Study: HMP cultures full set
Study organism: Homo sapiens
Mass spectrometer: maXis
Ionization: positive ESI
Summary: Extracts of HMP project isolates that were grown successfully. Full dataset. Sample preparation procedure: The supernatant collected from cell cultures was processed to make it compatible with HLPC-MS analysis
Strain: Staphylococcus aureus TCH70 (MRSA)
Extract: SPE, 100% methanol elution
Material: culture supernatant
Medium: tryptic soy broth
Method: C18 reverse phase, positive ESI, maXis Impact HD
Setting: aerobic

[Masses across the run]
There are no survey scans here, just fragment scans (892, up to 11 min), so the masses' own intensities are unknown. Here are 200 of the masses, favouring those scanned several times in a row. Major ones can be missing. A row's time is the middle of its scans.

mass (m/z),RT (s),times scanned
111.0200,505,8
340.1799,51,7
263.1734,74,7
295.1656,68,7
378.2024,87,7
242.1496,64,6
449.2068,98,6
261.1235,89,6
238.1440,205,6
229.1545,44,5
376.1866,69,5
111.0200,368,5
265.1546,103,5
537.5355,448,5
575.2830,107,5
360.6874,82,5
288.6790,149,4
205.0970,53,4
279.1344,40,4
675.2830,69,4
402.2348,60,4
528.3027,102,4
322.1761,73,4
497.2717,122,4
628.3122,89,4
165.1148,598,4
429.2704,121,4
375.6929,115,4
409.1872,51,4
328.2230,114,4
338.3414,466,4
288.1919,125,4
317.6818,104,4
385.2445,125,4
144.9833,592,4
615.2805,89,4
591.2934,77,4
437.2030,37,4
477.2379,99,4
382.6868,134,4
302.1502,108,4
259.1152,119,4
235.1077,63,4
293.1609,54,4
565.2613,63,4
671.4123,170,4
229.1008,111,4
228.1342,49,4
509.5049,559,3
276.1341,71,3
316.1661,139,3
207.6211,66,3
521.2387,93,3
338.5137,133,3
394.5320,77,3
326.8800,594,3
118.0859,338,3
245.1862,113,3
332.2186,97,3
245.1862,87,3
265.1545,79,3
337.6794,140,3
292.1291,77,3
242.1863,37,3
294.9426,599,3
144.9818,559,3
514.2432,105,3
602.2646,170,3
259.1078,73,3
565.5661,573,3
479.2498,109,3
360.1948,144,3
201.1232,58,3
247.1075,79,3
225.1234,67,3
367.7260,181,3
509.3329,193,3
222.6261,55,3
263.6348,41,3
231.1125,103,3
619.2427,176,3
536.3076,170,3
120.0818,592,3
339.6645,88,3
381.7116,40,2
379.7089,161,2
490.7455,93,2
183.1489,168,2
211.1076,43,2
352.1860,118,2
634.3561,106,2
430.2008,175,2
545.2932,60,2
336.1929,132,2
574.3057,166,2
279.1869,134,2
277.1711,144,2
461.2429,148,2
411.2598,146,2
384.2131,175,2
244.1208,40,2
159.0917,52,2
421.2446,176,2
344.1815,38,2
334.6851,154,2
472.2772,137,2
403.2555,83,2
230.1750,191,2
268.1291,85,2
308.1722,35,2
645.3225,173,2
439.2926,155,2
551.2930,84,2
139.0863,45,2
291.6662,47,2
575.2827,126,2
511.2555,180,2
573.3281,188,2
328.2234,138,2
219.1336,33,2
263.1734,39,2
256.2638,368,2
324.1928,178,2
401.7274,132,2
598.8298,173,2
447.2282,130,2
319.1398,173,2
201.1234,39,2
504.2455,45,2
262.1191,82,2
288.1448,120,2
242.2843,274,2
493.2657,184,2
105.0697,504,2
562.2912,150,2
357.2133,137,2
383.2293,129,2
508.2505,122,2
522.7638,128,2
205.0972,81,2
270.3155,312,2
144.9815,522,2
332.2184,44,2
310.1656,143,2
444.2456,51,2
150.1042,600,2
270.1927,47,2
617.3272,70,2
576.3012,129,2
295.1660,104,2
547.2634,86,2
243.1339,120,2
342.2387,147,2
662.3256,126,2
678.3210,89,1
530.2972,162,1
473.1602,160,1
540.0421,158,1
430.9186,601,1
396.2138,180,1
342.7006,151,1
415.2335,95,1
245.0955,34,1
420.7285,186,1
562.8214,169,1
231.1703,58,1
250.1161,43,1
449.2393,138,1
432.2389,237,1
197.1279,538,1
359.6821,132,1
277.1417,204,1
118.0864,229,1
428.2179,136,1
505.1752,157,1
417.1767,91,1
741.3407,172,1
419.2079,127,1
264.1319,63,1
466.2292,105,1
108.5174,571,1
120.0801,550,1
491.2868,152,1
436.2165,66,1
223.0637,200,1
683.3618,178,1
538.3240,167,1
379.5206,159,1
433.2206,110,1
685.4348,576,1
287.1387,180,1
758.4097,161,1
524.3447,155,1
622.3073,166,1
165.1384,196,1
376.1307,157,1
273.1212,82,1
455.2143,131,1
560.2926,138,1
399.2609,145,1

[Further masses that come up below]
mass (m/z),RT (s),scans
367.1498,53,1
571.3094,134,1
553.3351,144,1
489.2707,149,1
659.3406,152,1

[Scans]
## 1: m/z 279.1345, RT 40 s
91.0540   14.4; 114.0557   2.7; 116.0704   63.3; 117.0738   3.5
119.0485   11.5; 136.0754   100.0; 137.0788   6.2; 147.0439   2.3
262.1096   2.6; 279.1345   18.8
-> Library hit: tyrosyl-proline; C14H18N2O4; [M+H]+; NC(Cc1ccc(O)cc1)C(=O)N1CCCC1C(=O)O. Compound class: Carboxylic acids and derivatives.
Fragment ions:
91.0540 C7H7+ benzyl/tropylium
114.0557 C5H8NO2+
116.0704 C5H10NO2+
119.0485 C8H7O+
136.0754 C8H10NO+ tyrosine immonium
147.0439 C9H7O2+
279.1345 precursor

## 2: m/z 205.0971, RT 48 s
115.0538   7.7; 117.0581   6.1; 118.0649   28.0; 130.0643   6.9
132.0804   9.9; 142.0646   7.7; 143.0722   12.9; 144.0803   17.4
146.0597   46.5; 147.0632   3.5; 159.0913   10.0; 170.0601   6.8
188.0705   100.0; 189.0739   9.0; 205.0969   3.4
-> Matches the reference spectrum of Tryptophan. Formula C11H12N2O2, ion [M+H]+, structure NC(Cc1c[nH]c2ccccc12)C(=O)O. Class: Indoles and derivatives.
Fragment ions:
115.0538 C9H7+
118.0649 C8H8N+
130.0643 C9H8N+ indolylmethyl (quinolinium)
132.0804 C9H10N+
142.0646 C10H8N+
143.0722 C10H9N+•
144.0803 C10H10N+
146.0597 C9H8NO+
159.0913 C10H11N2+ tryptophan immonium
170.0601 C11H8NO+
188.0705 C11H10NO2+
205.0969 precursor

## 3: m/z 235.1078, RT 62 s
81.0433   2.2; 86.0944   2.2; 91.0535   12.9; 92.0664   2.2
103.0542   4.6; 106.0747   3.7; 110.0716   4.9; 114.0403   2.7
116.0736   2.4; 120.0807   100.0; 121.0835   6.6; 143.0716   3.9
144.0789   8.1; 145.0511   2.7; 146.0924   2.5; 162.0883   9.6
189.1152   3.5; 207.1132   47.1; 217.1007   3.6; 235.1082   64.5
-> [M+H]+ of C12H14N2O3; probably CYCLO(-PHE-SER), O=C1NC(Cc2ccccc2)C(=O)NC1CO or a near isomer. Likely class: Carboxylic acids and derivatives.
Fragment ions:
91.0535 C7H7+
103.0542 C8H7+
120.0807 C8H10N+
207.1132 C11H15N2O2+
235.1082 precursor

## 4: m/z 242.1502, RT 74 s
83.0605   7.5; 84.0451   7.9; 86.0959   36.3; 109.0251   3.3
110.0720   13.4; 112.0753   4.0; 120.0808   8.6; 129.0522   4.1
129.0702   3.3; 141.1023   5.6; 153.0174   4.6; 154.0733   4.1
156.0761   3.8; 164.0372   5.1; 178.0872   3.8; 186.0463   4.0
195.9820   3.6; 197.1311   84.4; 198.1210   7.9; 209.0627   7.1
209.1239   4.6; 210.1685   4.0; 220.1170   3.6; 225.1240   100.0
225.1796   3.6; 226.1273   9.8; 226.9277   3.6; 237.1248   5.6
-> Tentatively CC(C)CC1NC(=O)C(CCC(N)=O)NC1=O or a related isomer (C11H19N3O3, [M+H]+). Likely class: Carboxylic acids and derivatives.
Fragment ions:
83.0605 C4H7N2+
84.0451 C4H6NO+
86.0959 C5H12N+
120.0808 C8H10N+
141.1023 C7H13N2O+
225.1240 C11H17N2O3+

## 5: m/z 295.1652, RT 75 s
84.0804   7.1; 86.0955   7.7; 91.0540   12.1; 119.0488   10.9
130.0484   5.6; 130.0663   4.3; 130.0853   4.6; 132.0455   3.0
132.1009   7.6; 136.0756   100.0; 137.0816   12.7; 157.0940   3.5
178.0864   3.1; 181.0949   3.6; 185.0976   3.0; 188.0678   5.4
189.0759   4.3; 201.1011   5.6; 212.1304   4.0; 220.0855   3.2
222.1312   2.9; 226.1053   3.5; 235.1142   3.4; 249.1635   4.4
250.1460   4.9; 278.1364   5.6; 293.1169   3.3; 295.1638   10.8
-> [M+H]+ of C15H22N2O4. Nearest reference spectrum H-Tyr-Leu-OH, O=C(O)C(CC(C)C)NC(=O)C(N)Cc1ccc(O)cc1; the fit is partial, so an isomer is as likely. Could also be H-Tyr-Ile-OH (CCC(C)C(NC(=O)C(N)Cc1ccc(O)cc1)C(=O)O). Class: Organic acids and derivatives > Carboxylic acids and derivatives.
Fragment ions:
86.0955 C5H12N+
91.0540 C7H7+
119.0488 C8H7O+
130.0853 C6H12NO2+
132.1009 C6H14NO2+
136.0756 C8H10NO+
278.1364 C15H20NO4+
295.1638 precursor

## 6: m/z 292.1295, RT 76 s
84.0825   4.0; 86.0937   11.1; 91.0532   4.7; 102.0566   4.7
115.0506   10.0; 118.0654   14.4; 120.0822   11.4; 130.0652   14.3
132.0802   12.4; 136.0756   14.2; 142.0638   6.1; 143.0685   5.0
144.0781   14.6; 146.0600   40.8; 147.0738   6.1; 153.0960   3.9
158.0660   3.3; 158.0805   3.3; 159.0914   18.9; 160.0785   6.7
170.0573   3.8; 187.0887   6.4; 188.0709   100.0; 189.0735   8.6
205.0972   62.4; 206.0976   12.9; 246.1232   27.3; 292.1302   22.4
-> [M+H]+ of C14H17N3O4; probably NC(CO)C(=O)NC(Cc1c[nH]c2ccccc12)C(=O)O or a near isomer. Likely class: Carboxylic acids and derivatives.
Fragment ions:
91.0532 C7H7+
115.0506 C4H7N2O2+
118.0654 C8H8N+
130.0652 C9H8N+
132.0802 C9H10N+
136.0756 C8H10NO+
142.0638 C10H8N+
146.0600 C9H8NO+
159.0914 C10H11N2+
188.0709 C11H10NO2+
205.0972 C11H13N2O2+
246.1232 C13H16N3O2+
292.1302 precursor

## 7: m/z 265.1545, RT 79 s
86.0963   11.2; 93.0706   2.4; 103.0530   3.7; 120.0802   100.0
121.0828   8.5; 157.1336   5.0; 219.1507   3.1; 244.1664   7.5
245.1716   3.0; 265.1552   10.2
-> Formula C14H20N2O3, ion [M+H]+. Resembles Phenylalanylvaline (CC(C)C(NC(=O)C(N)Cc1ccccc1)C(=O)O) but not peak for peak; possibly an isomer. Class: Carboxylic acids and derivatives.
Fragment ions:
86.0963 C5H12N+
103.0530 C8H7+
120.0802 C8H10N+
265.1552 precursor

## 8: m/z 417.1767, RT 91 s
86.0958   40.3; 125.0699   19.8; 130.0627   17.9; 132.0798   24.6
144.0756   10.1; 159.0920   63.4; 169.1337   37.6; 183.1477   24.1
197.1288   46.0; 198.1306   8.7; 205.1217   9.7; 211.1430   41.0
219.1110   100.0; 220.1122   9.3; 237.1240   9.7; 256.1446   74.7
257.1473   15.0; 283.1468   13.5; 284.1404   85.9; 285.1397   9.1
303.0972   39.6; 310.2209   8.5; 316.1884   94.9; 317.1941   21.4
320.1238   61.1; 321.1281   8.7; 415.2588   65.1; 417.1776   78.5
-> Tentatively O=C(O)CC(NC(=O)C(Cc1c[nH]c2ccccc12)NC(=O)C1CCCN1)C(=O)O or a related isomer (C20H24N4O6, [M+H]+).
Fragment ions:
86.0958 C5H12N+
125.0699 C6H9N2O+
132.0798 C9H10N+
144.0756 C5H10N3O2+
159.0920 C10H11N2+
169.1337 C9H17N2O+
183.1477 C10H19N2O+
197.1288 C10H17N2O2+
205.1217 C13H17O2+
211.1430 C11H19N2O2+
219.1110 C12H15N2O2+
237.1240 C12H17N2O3+
256.1446 C15H18N3O+
303.0972 C15H15N2O5+
316.1884 C17H24N4O2+•
320.1238 C15H18N3O5+
417.1776 precursor

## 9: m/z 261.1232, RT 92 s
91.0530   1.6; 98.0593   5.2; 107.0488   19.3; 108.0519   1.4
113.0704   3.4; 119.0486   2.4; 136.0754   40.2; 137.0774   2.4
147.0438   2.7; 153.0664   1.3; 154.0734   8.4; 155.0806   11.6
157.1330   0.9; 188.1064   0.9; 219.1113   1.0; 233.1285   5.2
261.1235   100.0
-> Tentative: cyclo(tyrosyl-prolyl) (C14H16N2O3, [M+H]+), O=C1C(Cc2ccc(O)cc2)N=C(O)C2CCCN12, or a close isomer. Class: Organic acids and derivatives > Carboxylic acids and derivatives.
Fragment ions:
91.0530 C7H7+
98.0593 C5H8NO+
107.0488 C7H7O+
113.0704 C5H9N2O+
119.0486 C8H7O+
136.0754 C8H10NO+
147.0438 C9H7O2+
153.0664 C7H9N2O2+
154.0734 C7H10N2O2+•
155.0806 C7H11N2O2+
188.1064 C12H14NO+
233.1285 C13H17N2O2+
261.1235 precursor

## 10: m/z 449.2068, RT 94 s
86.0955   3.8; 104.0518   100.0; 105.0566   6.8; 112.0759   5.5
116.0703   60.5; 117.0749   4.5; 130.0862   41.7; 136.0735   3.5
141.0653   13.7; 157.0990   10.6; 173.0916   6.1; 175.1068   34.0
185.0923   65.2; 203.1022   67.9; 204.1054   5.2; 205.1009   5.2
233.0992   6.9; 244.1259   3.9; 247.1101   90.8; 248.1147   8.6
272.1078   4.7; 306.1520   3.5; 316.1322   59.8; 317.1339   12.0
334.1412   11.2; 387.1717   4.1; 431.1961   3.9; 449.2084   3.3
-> [M+H]+ of C18H32N4O7S; probably CSCCC(NC(=O)C(NC(=O)C(N)C(C)O)C(C)O)C(=O)N1CCCC1C(=O)O or a near isomer. Likely class: Carboxylic acids and derivatives.
Fragment ions:
104.0518 C4H10NS+
112.0759 C6H10NO+
116.0703 C5H10NO2+
130.0862 C6H12NO2+
141.0653 C6H9N2O2+
173.0916 C7H13N2O3+
175.1068 C7H15N2O3+
185.0923 C8H13N2O3+
203.1022 C8H15N2O4+
233.0992 C14H17OS+
247.1101 C10H19N2O3S+
272.1078 C16H18NOS+
316.1322 C13H22N3O4S+
449.2084 precursor

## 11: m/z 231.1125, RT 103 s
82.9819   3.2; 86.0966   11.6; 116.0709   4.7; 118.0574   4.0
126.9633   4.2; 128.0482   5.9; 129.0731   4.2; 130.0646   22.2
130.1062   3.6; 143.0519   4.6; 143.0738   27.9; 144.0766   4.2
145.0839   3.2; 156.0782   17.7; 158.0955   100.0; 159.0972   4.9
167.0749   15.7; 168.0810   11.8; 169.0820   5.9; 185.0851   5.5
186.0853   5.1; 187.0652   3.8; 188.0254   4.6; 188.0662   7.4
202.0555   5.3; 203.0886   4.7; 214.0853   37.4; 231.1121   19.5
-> Likely Tetrahydroharman-3-carboxylic acid, CC1NC(C(=O)O)Cc2c1[nH]c1ccccc21 (C13H14N2O2, [M+H]+). Likely class: Harmala alkaloids.
Fragment ions:
116.0709 C5H10NO2+
128.0482 C9H6N+
130.0646 C9H8N+ indolylmethyl (quinolinium)
143.0738 C10H9N+•
158.0955 C11H12N+
168.0810 C12H10N+
214.0853 C13H12NO2+
231.1121 precursor
Ranked candidates for C13H14N2O2 [M+H]+:
Tetrahydroharman-3-carboxylic acid, CC1NC(C(=O)O)Cc2c1[nH]c1ccccc21, p=0.82
something else, p=0.18

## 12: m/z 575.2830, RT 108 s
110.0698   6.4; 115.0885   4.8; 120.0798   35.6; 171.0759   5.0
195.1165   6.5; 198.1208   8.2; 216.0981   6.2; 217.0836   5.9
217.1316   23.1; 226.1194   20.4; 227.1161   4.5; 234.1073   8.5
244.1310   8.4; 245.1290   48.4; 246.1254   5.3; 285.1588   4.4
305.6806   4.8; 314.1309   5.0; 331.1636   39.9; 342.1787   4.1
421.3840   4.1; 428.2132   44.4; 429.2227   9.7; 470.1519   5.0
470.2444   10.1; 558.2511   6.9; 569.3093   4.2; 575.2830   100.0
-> [M+H]+ of C27H38N6O8; probably NC(=O)CCC(NC(=O)C1CCCN1C(=O)C1CCCN1C(=O)C(N)Cc1ccccc1)C(=O)NC(CO)C(=O)O or a near isomer. Likely class: Polypeptides.
Fragment ions:
110.0698 C5H8N3+
120.0798 C8H10N+
171.0759 C7H11N2O3+
195.1165 C15H15+
198.1208 C7H14N6O+•
216.0981 C8H14N3O4+
234.1073 C8H16N3O5+
245.1290 C14H17N2O2+
246.1254 C18H16N+
285.1588 C17H21N2O2+
314.1309 C8H20N5O8+
331.1636 C18H23N2O4+
428.2132 C18H30N5O7+
429.2227 C21H29N6O4+
470.2444 C20H34N6O7+•
558.2511 C27H36N5O8+
575.2830 precursor

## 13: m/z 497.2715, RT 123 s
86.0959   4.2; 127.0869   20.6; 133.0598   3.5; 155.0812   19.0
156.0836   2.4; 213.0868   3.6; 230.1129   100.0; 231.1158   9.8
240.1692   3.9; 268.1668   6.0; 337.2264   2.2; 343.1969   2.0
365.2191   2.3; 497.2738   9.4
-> Tentatively CCC(C)C(NC(=O)C1CCCN1C(=O)CN)C(=O)N1CCCC1C(=O)NC(CC(N)=O)C(=O)O or a related isomer (C22H36N6O7, [M+H]+). Likely class: Polypeptides.
Fragment ions:
86.0959 C5H12N+
127.0869 C6H11N2O+
155.0812 C7H11N2O2+
230.1129 C9H16N3O4+
497.2738 precursor

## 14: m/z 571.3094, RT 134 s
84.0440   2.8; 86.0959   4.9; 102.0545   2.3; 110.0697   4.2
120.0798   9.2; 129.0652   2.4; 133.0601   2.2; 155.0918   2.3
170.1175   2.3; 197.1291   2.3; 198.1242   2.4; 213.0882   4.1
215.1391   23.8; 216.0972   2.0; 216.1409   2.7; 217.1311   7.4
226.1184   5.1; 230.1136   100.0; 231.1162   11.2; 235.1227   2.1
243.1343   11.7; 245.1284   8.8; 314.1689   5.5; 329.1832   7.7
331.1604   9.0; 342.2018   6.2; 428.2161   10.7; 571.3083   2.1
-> Tentatively CCC(C)C(NC(=O)C(N)CCC(=O)O)C(=O)NC(C(=O)N1CCCC1C(=O)NC(CC(N)=O)C(=O)O)C(C)C or a related isomer (C25H42N6O9, [M+H]+).
Fragment ions:
86.0959 C5H12N+
110.0697 C5H8N3+
120.0798 C8H10N+
213.0882 C10H9N6+
215.1391 C10H19N2O3+
226.1184 C10H16N3O3+
230.1136 C9H16N3O4+
245.1284 C14H17N2O2+
314.1689 C14H24N3O5+
331.1604 C13H23N4O6+
342.2018 C16H28N3O5+
428.2161 C23H30N3O5+
571.3083 precursor
Ranked candidates for C25H42N6O9 [M+H]+:
CCC(C)C(NC(=O)C(N)CCC(=O)O)C(=O)NC(C(=O)N1CCCC1C(=O)NC(CC(N)=O)C(=O)O)C(C)C, p=0.13
something else, p=0.87

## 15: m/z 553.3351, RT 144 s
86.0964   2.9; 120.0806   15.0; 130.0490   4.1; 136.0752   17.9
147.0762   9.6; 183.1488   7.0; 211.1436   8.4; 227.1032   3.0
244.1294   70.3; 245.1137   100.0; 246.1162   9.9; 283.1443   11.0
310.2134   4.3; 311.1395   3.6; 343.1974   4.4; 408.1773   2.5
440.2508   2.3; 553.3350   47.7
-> Tentatively CC(C)CC(N)C(=O)N1CCCC1C(=O)NC(C(=O)N1CCCC1C(=O)NC(CCC(N)=O)C(=O)O)C(C)C or a related isomer (C26H44N6O7, [M+H]+).
Fragment ions:
120.0806 C8H10N+
130.0490 C5H8NO3+
136.0752 C8H10NO+
147.0762 C5H11N2O3+
183.1488 C10H19N2O+
211.1436 C11H19N2O2+
244.1294 C10H18N3O4+
283.1443 C17H19N2O2+
343.1974 C15H27N4O5+
553.3350 precursor

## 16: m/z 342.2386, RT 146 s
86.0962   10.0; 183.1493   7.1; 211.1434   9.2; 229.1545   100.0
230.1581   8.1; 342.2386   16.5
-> [M+H]+ of C17H31N3O4: diprotin A, CCC(C)C(N)C(=O)N1CCCC1C(=O)NC(C(=O)O)C(C)CC, or an isomer much like it. Likely class: Carboxylic acids and derivatives.
Fragment ions:
86.0962 C5H12N+
183.1493 C10H19N2O+
211.1434 C11H19N2O2+
229.1545 C11H21N2O3+
342.2386 precursor
Ranked candidates for C17H31N3O4 [M+H]+:
diprotin A, CCC(C)C(N)C(=O)N1CCCC1C(=O)NC(C(=O)O)C(C)CC, p=0.20
Leu-Pro-Ile, CCC(C)C(NC(=O)C1CCCN1C(=O)C(N)CC(C)C)C(=O)O, p=0.07
Ile-Pro-Leu, CCC(C)C(N)C(=O)N1CCCC1C(=O)NC(CC(C)C)C(=O)O, p=0.06
Leu-Pro-Leu, CC(C)CC(N)C(=O)N1CCCC1C(=O)NC(CC(C)C)C(=O)O, p=0.05
something else, p=0.62

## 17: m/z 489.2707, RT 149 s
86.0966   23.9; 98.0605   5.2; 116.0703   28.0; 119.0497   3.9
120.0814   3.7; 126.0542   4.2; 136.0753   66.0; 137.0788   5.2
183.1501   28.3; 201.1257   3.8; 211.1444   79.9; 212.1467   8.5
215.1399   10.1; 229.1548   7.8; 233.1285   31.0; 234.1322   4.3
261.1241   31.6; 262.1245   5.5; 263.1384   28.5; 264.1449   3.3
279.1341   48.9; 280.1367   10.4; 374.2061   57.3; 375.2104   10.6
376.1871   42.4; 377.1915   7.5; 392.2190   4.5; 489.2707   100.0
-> Tentatively CC(C)CC(N)C(=O)N1CCCC1C(=O)NC(Cc1ccc(O)cc1)C(=O)N1CCCC1C(=O)O or a related isomer (C25H36N4O6, [M+H]+). Likely class: Polypeptides.
Fragment ions:
86.0966 C5H12N+
98.0605 C5H8NO+
116.0703 C5H10NO2+
119.0497 C8H7O+
120.0814 C8H10N+
126.0542 C6H8NO2+
136.0753 C8H10NO+
201.1257 C14H17O+
211.1444 C11H19N2O2+
215.1399 C10H19N2O3+
229.1548 C11H21N2O3+
233.1285 C13H17N2O2+
261.1241 C14H17N2O3+
263.1384 C14H19N2O3+
264.1449 C11H22NO6+
279.1341 C14H19N2O4+
374.2061 C20H28N3O4+
489.2707 precursor
Ranked candidates for C25H36N4O6 [M+H]+:
CC(C)CC(N)C(=O)N1CCCC1C(=O)NC(Cc1ccc(O)cc1)C(=O)N1CCCC1C(=O)O, p=0.34
CCC(C)C(N)C(=O)N1CCCC1C(=O)NC(Cc1ccc(O)cc1)C(=O)N1CCCC1C(=O)O (in silico), p=0.06
something else, p=0.60

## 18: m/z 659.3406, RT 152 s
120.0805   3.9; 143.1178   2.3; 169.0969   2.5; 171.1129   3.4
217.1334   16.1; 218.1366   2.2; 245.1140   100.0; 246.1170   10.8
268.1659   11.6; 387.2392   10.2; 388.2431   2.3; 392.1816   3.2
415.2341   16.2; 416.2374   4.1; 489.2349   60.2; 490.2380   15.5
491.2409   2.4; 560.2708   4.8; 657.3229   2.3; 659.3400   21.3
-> [M+H]+ of C32H46N6O9; probably CC(NC(=O)C(N)C(C)C)C(=O)N1CCCC1C(=O)NC(Cc1ccccc1)C(=O)N1CCCC1C(=O)NC(CCC(=O)O)C(=O)O or a near isomer. Likely class: Carboxylic acids and derivatives.
Fragment ions:
217.1334 C13H17N2O+
268.1659 C13H22N3O3+
560.2708 C27H38N5O8+
659.3400 precursor

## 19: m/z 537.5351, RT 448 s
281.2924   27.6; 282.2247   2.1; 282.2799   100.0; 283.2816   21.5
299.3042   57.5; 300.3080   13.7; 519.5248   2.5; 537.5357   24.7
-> Tentatively N-[2-(hexadecanoylamino)ethyl]hexadecanamide, CCCCCCCCCCCCCCCC(=O)NCCNC(=O)CCCCCCCCCCCCCCC or a related isomer (C34H68N2O2, [M+H]+). Likely class: Fatty Acyls.
Fragment ions:
281.2924 C18H37N2+
282.2799 C18H36NO+
299.3042 C18H39N2O+
537.5357 precursor

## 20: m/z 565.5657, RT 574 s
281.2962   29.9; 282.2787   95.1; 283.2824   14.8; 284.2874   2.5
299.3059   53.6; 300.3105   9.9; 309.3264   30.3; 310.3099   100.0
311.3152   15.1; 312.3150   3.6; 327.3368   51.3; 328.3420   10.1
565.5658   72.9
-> [M+H]+ of C36H72N2O2; probably N-[2-(hexadecanoylamino)ethyl]octadecanamide, CCCCCCCCCCCCCCCCCC(=O)NCCNC(=O)CCCCCCCCCCCCCCC or a near isomer. Likely class: Fatty Acyls.
Fragment ions:
281.2962 C18H37N2+
282.2787 C18H36NO+
299.3059 C18H39N2O+
309.3264 C20H41N2+
310.3099 C20H40NO+
327.3368 C20H43N2O+
565.5658 precursor

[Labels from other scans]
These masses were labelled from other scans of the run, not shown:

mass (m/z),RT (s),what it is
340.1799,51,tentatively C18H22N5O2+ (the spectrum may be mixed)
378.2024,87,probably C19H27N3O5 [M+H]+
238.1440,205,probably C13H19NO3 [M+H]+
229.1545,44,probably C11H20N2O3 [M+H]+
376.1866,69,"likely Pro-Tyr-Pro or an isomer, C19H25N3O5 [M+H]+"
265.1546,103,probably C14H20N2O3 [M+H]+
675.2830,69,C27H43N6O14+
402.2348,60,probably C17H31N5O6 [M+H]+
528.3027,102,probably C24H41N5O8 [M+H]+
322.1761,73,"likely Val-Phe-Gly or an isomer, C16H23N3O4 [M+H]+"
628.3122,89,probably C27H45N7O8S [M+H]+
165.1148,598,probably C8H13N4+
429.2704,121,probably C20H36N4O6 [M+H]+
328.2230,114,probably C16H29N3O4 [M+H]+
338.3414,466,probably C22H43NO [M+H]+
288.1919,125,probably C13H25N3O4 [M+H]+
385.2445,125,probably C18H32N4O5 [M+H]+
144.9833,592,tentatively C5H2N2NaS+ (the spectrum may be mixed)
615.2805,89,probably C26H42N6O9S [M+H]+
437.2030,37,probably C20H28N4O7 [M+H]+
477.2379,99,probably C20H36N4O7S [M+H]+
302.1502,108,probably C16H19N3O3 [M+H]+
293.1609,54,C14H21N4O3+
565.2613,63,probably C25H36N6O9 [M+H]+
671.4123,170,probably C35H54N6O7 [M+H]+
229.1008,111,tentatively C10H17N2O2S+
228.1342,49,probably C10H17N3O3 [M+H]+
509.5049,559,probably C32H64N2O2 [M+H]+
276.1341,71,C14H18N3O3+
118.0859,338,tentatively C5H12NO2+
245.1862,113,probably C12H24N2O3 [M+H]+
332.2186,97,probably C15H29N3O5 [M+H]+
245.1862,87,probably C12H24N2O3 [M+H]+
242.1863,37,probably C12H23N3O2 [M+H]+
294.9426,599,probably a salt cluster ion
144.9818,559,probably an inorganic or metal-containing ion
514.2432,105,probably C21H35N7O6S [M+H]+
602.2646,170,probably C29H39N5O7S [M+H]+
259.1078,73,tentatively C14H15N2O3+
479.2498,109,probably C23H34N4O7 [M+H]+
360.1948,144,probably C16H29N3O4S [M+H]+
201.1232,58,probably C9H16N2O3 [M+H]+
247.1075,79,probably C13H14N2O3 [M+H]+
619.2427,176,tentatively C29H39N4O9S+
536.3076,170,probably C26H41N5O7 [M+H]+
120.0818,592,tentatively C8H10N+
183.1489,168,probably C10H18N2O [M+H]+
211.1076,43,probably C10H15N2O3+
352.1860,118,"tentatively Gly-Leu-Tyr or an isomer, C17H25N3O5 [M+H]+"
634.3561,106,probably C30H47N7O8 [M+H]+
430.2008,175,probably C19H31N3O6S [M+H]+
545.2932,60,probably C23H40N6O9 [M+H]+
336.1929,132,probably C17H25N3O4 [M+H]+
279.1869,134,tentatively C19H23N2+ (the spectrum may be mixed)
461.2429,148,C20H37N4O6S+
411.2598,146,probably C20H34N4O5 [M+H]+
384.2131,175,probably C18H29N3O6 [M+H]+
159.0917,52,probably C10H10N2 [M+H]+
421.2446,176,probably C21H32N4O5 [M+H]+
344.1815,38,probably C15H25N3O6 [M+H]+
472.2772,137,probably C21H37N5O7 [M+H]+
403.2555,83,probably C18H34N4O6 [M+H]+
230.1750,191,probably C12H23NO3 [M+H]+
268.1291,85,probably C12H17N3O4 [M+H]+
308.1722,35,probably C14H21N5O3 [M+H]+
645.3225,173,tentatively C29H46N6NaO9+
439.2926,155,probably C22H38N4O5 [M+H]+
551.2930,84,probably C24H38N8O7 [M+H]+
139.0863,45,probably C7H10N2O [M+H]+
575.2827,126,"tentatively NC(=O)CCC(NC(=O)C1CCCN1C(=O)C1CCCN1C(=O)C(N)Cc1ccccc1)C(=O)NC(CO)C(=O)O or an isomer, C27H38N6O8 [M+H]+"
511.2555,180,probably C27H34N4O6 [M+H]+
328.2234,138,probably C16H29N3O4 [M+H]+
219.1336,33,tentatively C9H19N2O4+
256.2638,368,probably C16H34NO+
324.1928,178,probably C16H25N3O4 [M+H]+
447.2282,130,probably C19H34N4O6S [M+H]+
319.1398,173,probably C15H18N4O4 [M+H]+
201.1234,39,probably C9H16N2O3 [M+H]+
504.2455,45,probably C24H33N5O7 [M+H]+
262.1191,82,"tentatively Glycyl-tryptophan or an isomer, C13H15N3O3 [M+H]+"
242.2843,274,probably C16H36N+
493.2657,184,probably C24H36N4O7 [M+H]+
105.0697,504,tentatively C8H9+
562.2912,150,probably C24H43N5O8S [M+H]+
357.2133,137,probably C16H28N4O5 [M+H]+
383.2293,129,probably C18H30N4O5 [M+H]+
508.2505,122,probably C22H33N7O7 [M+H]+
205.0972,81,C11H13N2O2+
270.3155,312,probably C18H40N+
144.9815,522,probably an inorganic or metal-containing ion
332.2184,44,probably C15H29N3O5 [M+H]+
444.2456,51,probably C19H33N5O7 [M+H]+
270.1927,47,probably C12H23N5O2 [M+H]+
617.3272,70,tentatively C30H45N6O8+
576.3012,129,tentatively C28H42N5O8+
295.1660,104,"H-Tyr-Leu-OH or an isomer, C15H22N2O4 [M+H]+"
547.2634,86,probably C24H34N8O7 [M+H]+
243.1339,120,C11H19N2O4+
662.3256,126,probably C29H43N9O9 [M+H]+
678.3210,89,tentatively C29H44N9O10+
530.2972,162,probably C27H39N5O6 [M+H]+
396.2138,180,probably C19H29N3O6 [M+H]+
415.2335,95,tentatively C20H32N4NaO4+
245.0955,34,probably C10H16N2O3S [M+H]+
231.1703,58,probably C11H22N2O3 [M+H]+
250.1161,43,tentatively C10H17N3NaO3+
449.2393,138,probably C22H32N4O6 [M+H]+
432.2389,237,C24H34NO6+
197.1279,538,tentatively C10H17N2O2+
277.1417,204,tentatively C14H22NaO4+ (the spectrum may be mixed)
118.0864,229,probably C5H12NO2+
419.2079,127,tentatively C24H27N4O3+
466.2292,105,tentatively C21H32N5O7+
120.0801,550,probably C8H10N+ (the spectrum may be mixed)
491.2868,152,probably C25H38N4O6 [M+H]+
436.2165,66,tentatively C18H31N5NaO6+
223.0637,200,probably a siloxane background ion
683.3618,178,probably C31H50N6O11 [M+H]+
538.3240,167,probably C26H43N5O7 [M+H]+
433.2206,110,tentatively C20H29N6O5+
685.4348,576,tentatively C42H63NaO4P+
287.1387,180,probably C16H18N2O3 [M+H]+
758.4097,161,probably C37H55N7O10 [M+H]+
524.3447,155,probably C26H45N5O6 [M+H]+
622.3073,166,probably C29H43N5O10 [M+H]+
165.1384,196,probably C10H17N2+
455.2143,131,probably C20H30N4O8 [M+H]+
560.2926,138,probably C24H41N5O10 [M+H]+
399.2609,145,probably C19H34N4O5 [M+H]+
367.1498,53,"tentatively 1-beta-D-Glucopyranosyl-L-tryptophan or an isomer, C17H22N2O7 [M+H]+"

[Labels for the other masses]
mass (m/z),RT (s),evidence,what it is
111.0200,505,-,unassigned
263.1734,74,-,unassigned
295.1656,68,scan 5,"tentatively H-Tyr-Leu-OH or an isomer, C15H22N2O4 [M+H]+"
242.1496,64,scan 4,"tentatively CC(C)CC1NC(=O)C(CCC(N)=O)NC1=O or an isomer, C11H19N3O3 [M+H]+"
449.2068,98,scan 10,"likely CSCCC(NC(=O)C(NC(=O)C(N)C(C)O)C(C)O)C(=O)N1CCCC1C(=O)O or an isomer, C18H32N4O7S [M+H]+"
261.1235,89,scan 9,"tentatively cyclo(tyrosyl-prolyl) or an isomer, C14H16N2O3 [M+H]+"
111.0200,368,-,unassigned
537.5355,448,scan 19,"tentatively N-[2-(hexadecanoylamino)ethyl]hexadecanamide or an isomer, C34H68N2O2 [M+H]+, usually a lab contaminant"
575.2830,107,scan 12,"likely NC(=O)CCC(NC(=O)C1CCCN1C(=O)C1CCCN1C(=O)C(N)Cc1ccccc1)C(=O)NC(CO)C(=O)O or an isomer, C27H38N6O8 [M+H]+"
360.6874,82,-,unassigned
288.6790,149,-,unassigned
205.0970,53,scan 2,"putatively Tryptophan, C11H12N2O2 [M+H]+"
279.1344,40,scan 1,"putatively tyrosyl-proline, C14H18N2O4 [M+H]+"
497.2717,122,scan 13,"tentatively CCC(C)C(NC(=O)C1CCCN1C(=O)CN)C(=O)N1CCCC1C(=O)NC(CC(N)=O)C(=O)O or an isomer, C22H36N6O7 [M+H]+"
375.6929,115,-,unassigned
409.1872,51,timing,probably [2M+H]+ of the molecule that gives 205.0970 (putatively Tryptophan)
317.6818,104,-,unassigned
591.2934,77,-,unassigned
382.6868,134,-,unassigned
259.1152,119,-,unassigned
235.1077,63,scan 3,"likely CYCLO(-PHE-SER) or an isomer, C12H14N2O3 [M+H]+"
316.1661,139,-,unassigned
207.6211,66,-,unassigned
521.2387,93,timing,probably [2M+H]+ of the molecule that gives 261.1235 (tentatively cyclo(tyrosyl-prolyl) or an isomer)
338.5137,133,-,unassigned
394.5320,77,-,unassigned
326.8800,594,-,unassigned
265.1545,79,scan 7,"tentatively Phenylalanylvaline or an isomer, C14H20N2O3 [M+H]+"
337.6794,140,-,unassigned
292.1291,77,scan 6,"likely NC(CO)C(=O)NC(Cc1c[nH]c2ccccc12)C(=O)O or an isomer, C14H17N3O4 [M+H]+"
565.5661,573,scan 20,"likely N-[2-(hexadecanoylamino)ethyl]octadecanamide or an isomer, C36H72N2O2 [M+H]+, usually a lab contaminant"
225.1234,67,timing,probably [M+H-NH3]+ of the molecule that gives 242.1496 (tentatively CC(C)CC1NC(=O)C(CCC(N)=O)NC1=O or an isomer)
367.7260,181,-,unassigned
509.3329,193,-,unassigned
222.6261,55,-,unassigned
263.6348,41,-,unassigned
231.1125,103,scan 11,"likely Tetrahydroharman-3-carboxylic acid, C13H14N2O2 [M+H]+"
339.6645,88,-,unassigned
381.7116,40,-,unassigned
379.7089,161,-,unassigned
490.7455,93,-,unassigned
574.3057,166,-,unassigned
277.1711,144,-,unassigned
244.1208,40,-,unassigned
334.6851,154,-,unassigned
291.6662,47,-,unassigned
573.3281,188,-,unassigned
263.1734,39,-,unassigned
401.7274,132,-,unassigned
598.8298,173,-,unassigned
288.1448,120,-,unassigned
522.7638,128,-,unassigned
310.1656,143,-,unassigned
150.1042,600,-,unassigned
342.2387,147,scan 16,"diprotin A or an isomer, C17H31N3O4 [M+H]+"
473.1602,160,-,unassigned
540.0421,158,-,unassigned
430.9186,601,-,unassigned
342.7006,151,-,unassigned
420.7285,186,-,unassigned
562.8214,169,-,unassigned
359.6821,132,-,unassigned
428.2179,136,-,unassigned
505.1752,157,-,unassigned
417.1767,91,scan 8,"tentatively O=C(O)CC(NC(=O)C(Cc1c[nH]c2ccccc12)NC(=O)C1CCCN1)C(=O)O or an isomer, C20H24N4O6 [M+H]+"
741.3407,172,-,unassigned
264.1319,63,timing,probably [M+Na]+ of the molecule that gives 242.1496 (tentatively CC(C)CC1NC(=O)C(CCC(N)=O)NC1=O or an isomer)
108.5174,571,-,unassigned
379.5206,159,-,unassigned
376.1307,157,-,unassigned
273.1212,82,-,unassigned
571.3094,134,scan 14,"tentatively CCC(C)C(NC(=O)C(N)CCC(=O)O)C(=O)NC(C(=O)N1CCCC1C(=O)NC(CC(N)=O)C(=O)O)C(C)C or an isomer, C25H42N6O9 [M+H]+"
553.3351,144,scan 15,"tentatively CC(C)CC(N)C(=O)N1CCCC1C(=O)NC(C(=O)N1CCCC1C(=O)NC(CCC(N)=O)C(=O)O)C(C)C or an isomer, C26H44N6O7 [M+H]+"
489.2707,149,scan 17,"tentatively CC(C)CC(N)C(=O)N1CCCC1C(=O)NC(Cc1ccc(O)cc1)C(=O)N1CCCC1C(=O)O or an isomer, C25H36N4O6 [M+H]+"
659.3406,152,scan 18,"likely CC(NC(=O)C(N)C(C)C)C(=O)N1CCCC1C(=O)NC(Cc1ccccc1)C(=O)N1CCCC1C(=O)NC(CCC(=O)O)C(=O)O or an isomer, C32H46N6O9 [M+H]+"

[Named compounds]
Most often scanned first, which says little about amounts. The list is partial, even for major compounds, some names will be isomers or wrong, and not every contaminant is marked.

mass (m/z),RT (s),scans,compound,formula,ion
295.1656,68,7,tentatively H-Tyr-Leu-OH or an isomer,C15H22N2O4,[M+H]+
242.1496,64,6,tentatively CC(C)CC1NC(=O)C(CCC(N)=O)NC1=O or an isomer,C11H19N3O3,[M+H]+
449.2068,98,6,likely CSCCC(NC(=O)C(NC(=O)C(N)C(C)O)C(C)O)C(=O)N1CCCC1C(=O)O or an isomer,C18H32N4O7S,[M+H]+
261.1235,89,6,tentatively cyclo(tyrosyl-prolyl) or an isomer,C14H16N2O3,[M+H]+
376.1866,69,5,likely Pro-Tyr-Pro or an isomer,C19H25N3O5,[M+H]+
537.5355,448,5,"tentatively N-[2-(hexadecanoylamino)ethyl]hexadecanamide or an isomer, usually a lab contaminant",C34H68N2O2,[M+H]+
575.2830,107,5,likely NC(=O)CCC(NC(=O)C1CCCN1C(=O)C1CCCN1C(=O)C(N)Cc1ccccc1)C(=O)NC(CO)C(=O)O or an isomer,C27H38N6O8,[M+H]+
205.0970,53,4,putatively Tryptophan,C11H12N2O2,[M+H]+
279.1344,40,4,putatively tyrosyl-proline,C14H18N2O4,[M+H]+
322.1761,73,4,likely Val-Phe-Gly or an isomer,C16H23N3O4,[M+H]+
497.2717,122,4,tentatively CCC(C)C(NC(=O)C1CCCN1C(=O)CN)C(=O)N1CCCC1C(=O)NC(CC(N)=O)C(=O)O or an isomer,C22H36N6O7,[M+H]+
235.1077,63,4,likely CYCLO(-PHE-SER) or an isomer,C12H14N2O3,[M+H]+
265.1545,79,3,tentatively Phenylalanylvaline or an isomer,C14H20N2O3,[M+H]+
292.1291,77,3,likely NC(CO)C(=O)NC(Cc1c[nH]c2ccccc12)C(=O)O or an isomer,C14H17N3O4,[M+H]+
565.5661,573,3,"likely N-[2-(hexadecanoylamino)ethyl]octadecanamide or an isomer, usually a lab contaminant",C36H72N2O2,[M+H]+
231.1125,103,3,likely Tetrahydroharman-3-carboxylic acid,C13H14N2O2,[M+H]+
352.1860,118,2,tentatively Gly-Leu-Tyr or an isomer,C17H25N3O5,[M+H]+
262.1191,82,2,tentatively Glycyl-tryptophan or an isomer,C13H15N3O3,[M+H]+
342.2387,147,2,diprotin A or an isomer,C17H31N3O4,[M+H]+
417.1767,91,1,tentatively O=C(O)CC(NC(=O)C(Cc1c[nH]c2ccccc12)NC(=O)C1CCCN1)C(=O)O or an isomer,C20H24N4O6,[M+H]+
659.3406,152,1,likely CC(NC(=O)C(N)C(C)C)C(=O)N1CCCC1C(=O)NC(Cc1ccccc1)C(=O)N1CCCC1C(=O)NC(CCC(=O)O)C(=O)O or an isomer,C32H46N6O9,[M+H]+
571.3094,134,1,tentatively CCC(C)C(NC(=O)C(N)CCC(=O)O)C(=O)NC(C(=O)N1CCCC1C(=O)NC(CC(N)=O)C(=O)O)C(C)C or an isomer,C25H42N6O9,[M+H]+
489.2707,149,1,tentatively CC(C)CC(N)C(=O)N1CCCC1C(=O)NC(Cc1ccc(O)cc1)C(=O)N1CCCC1C(=O)O or an isomer,C25H36N4O6,[M+H]+
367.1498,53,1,tentatively 1-beta-D-Glucopyranosyl-L-tryptophan or an isomer,C17H22N2O7,[M+H]+
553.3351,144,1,tentatively CC(C)CC(N)C(=O)N1CCCC1C(=O)NC(C(=O)N1CCCC1C(=O)NC(CCC(N)=O)C(=O)O)C(C)C or an isomer,C26H44N6O7,[M+H]+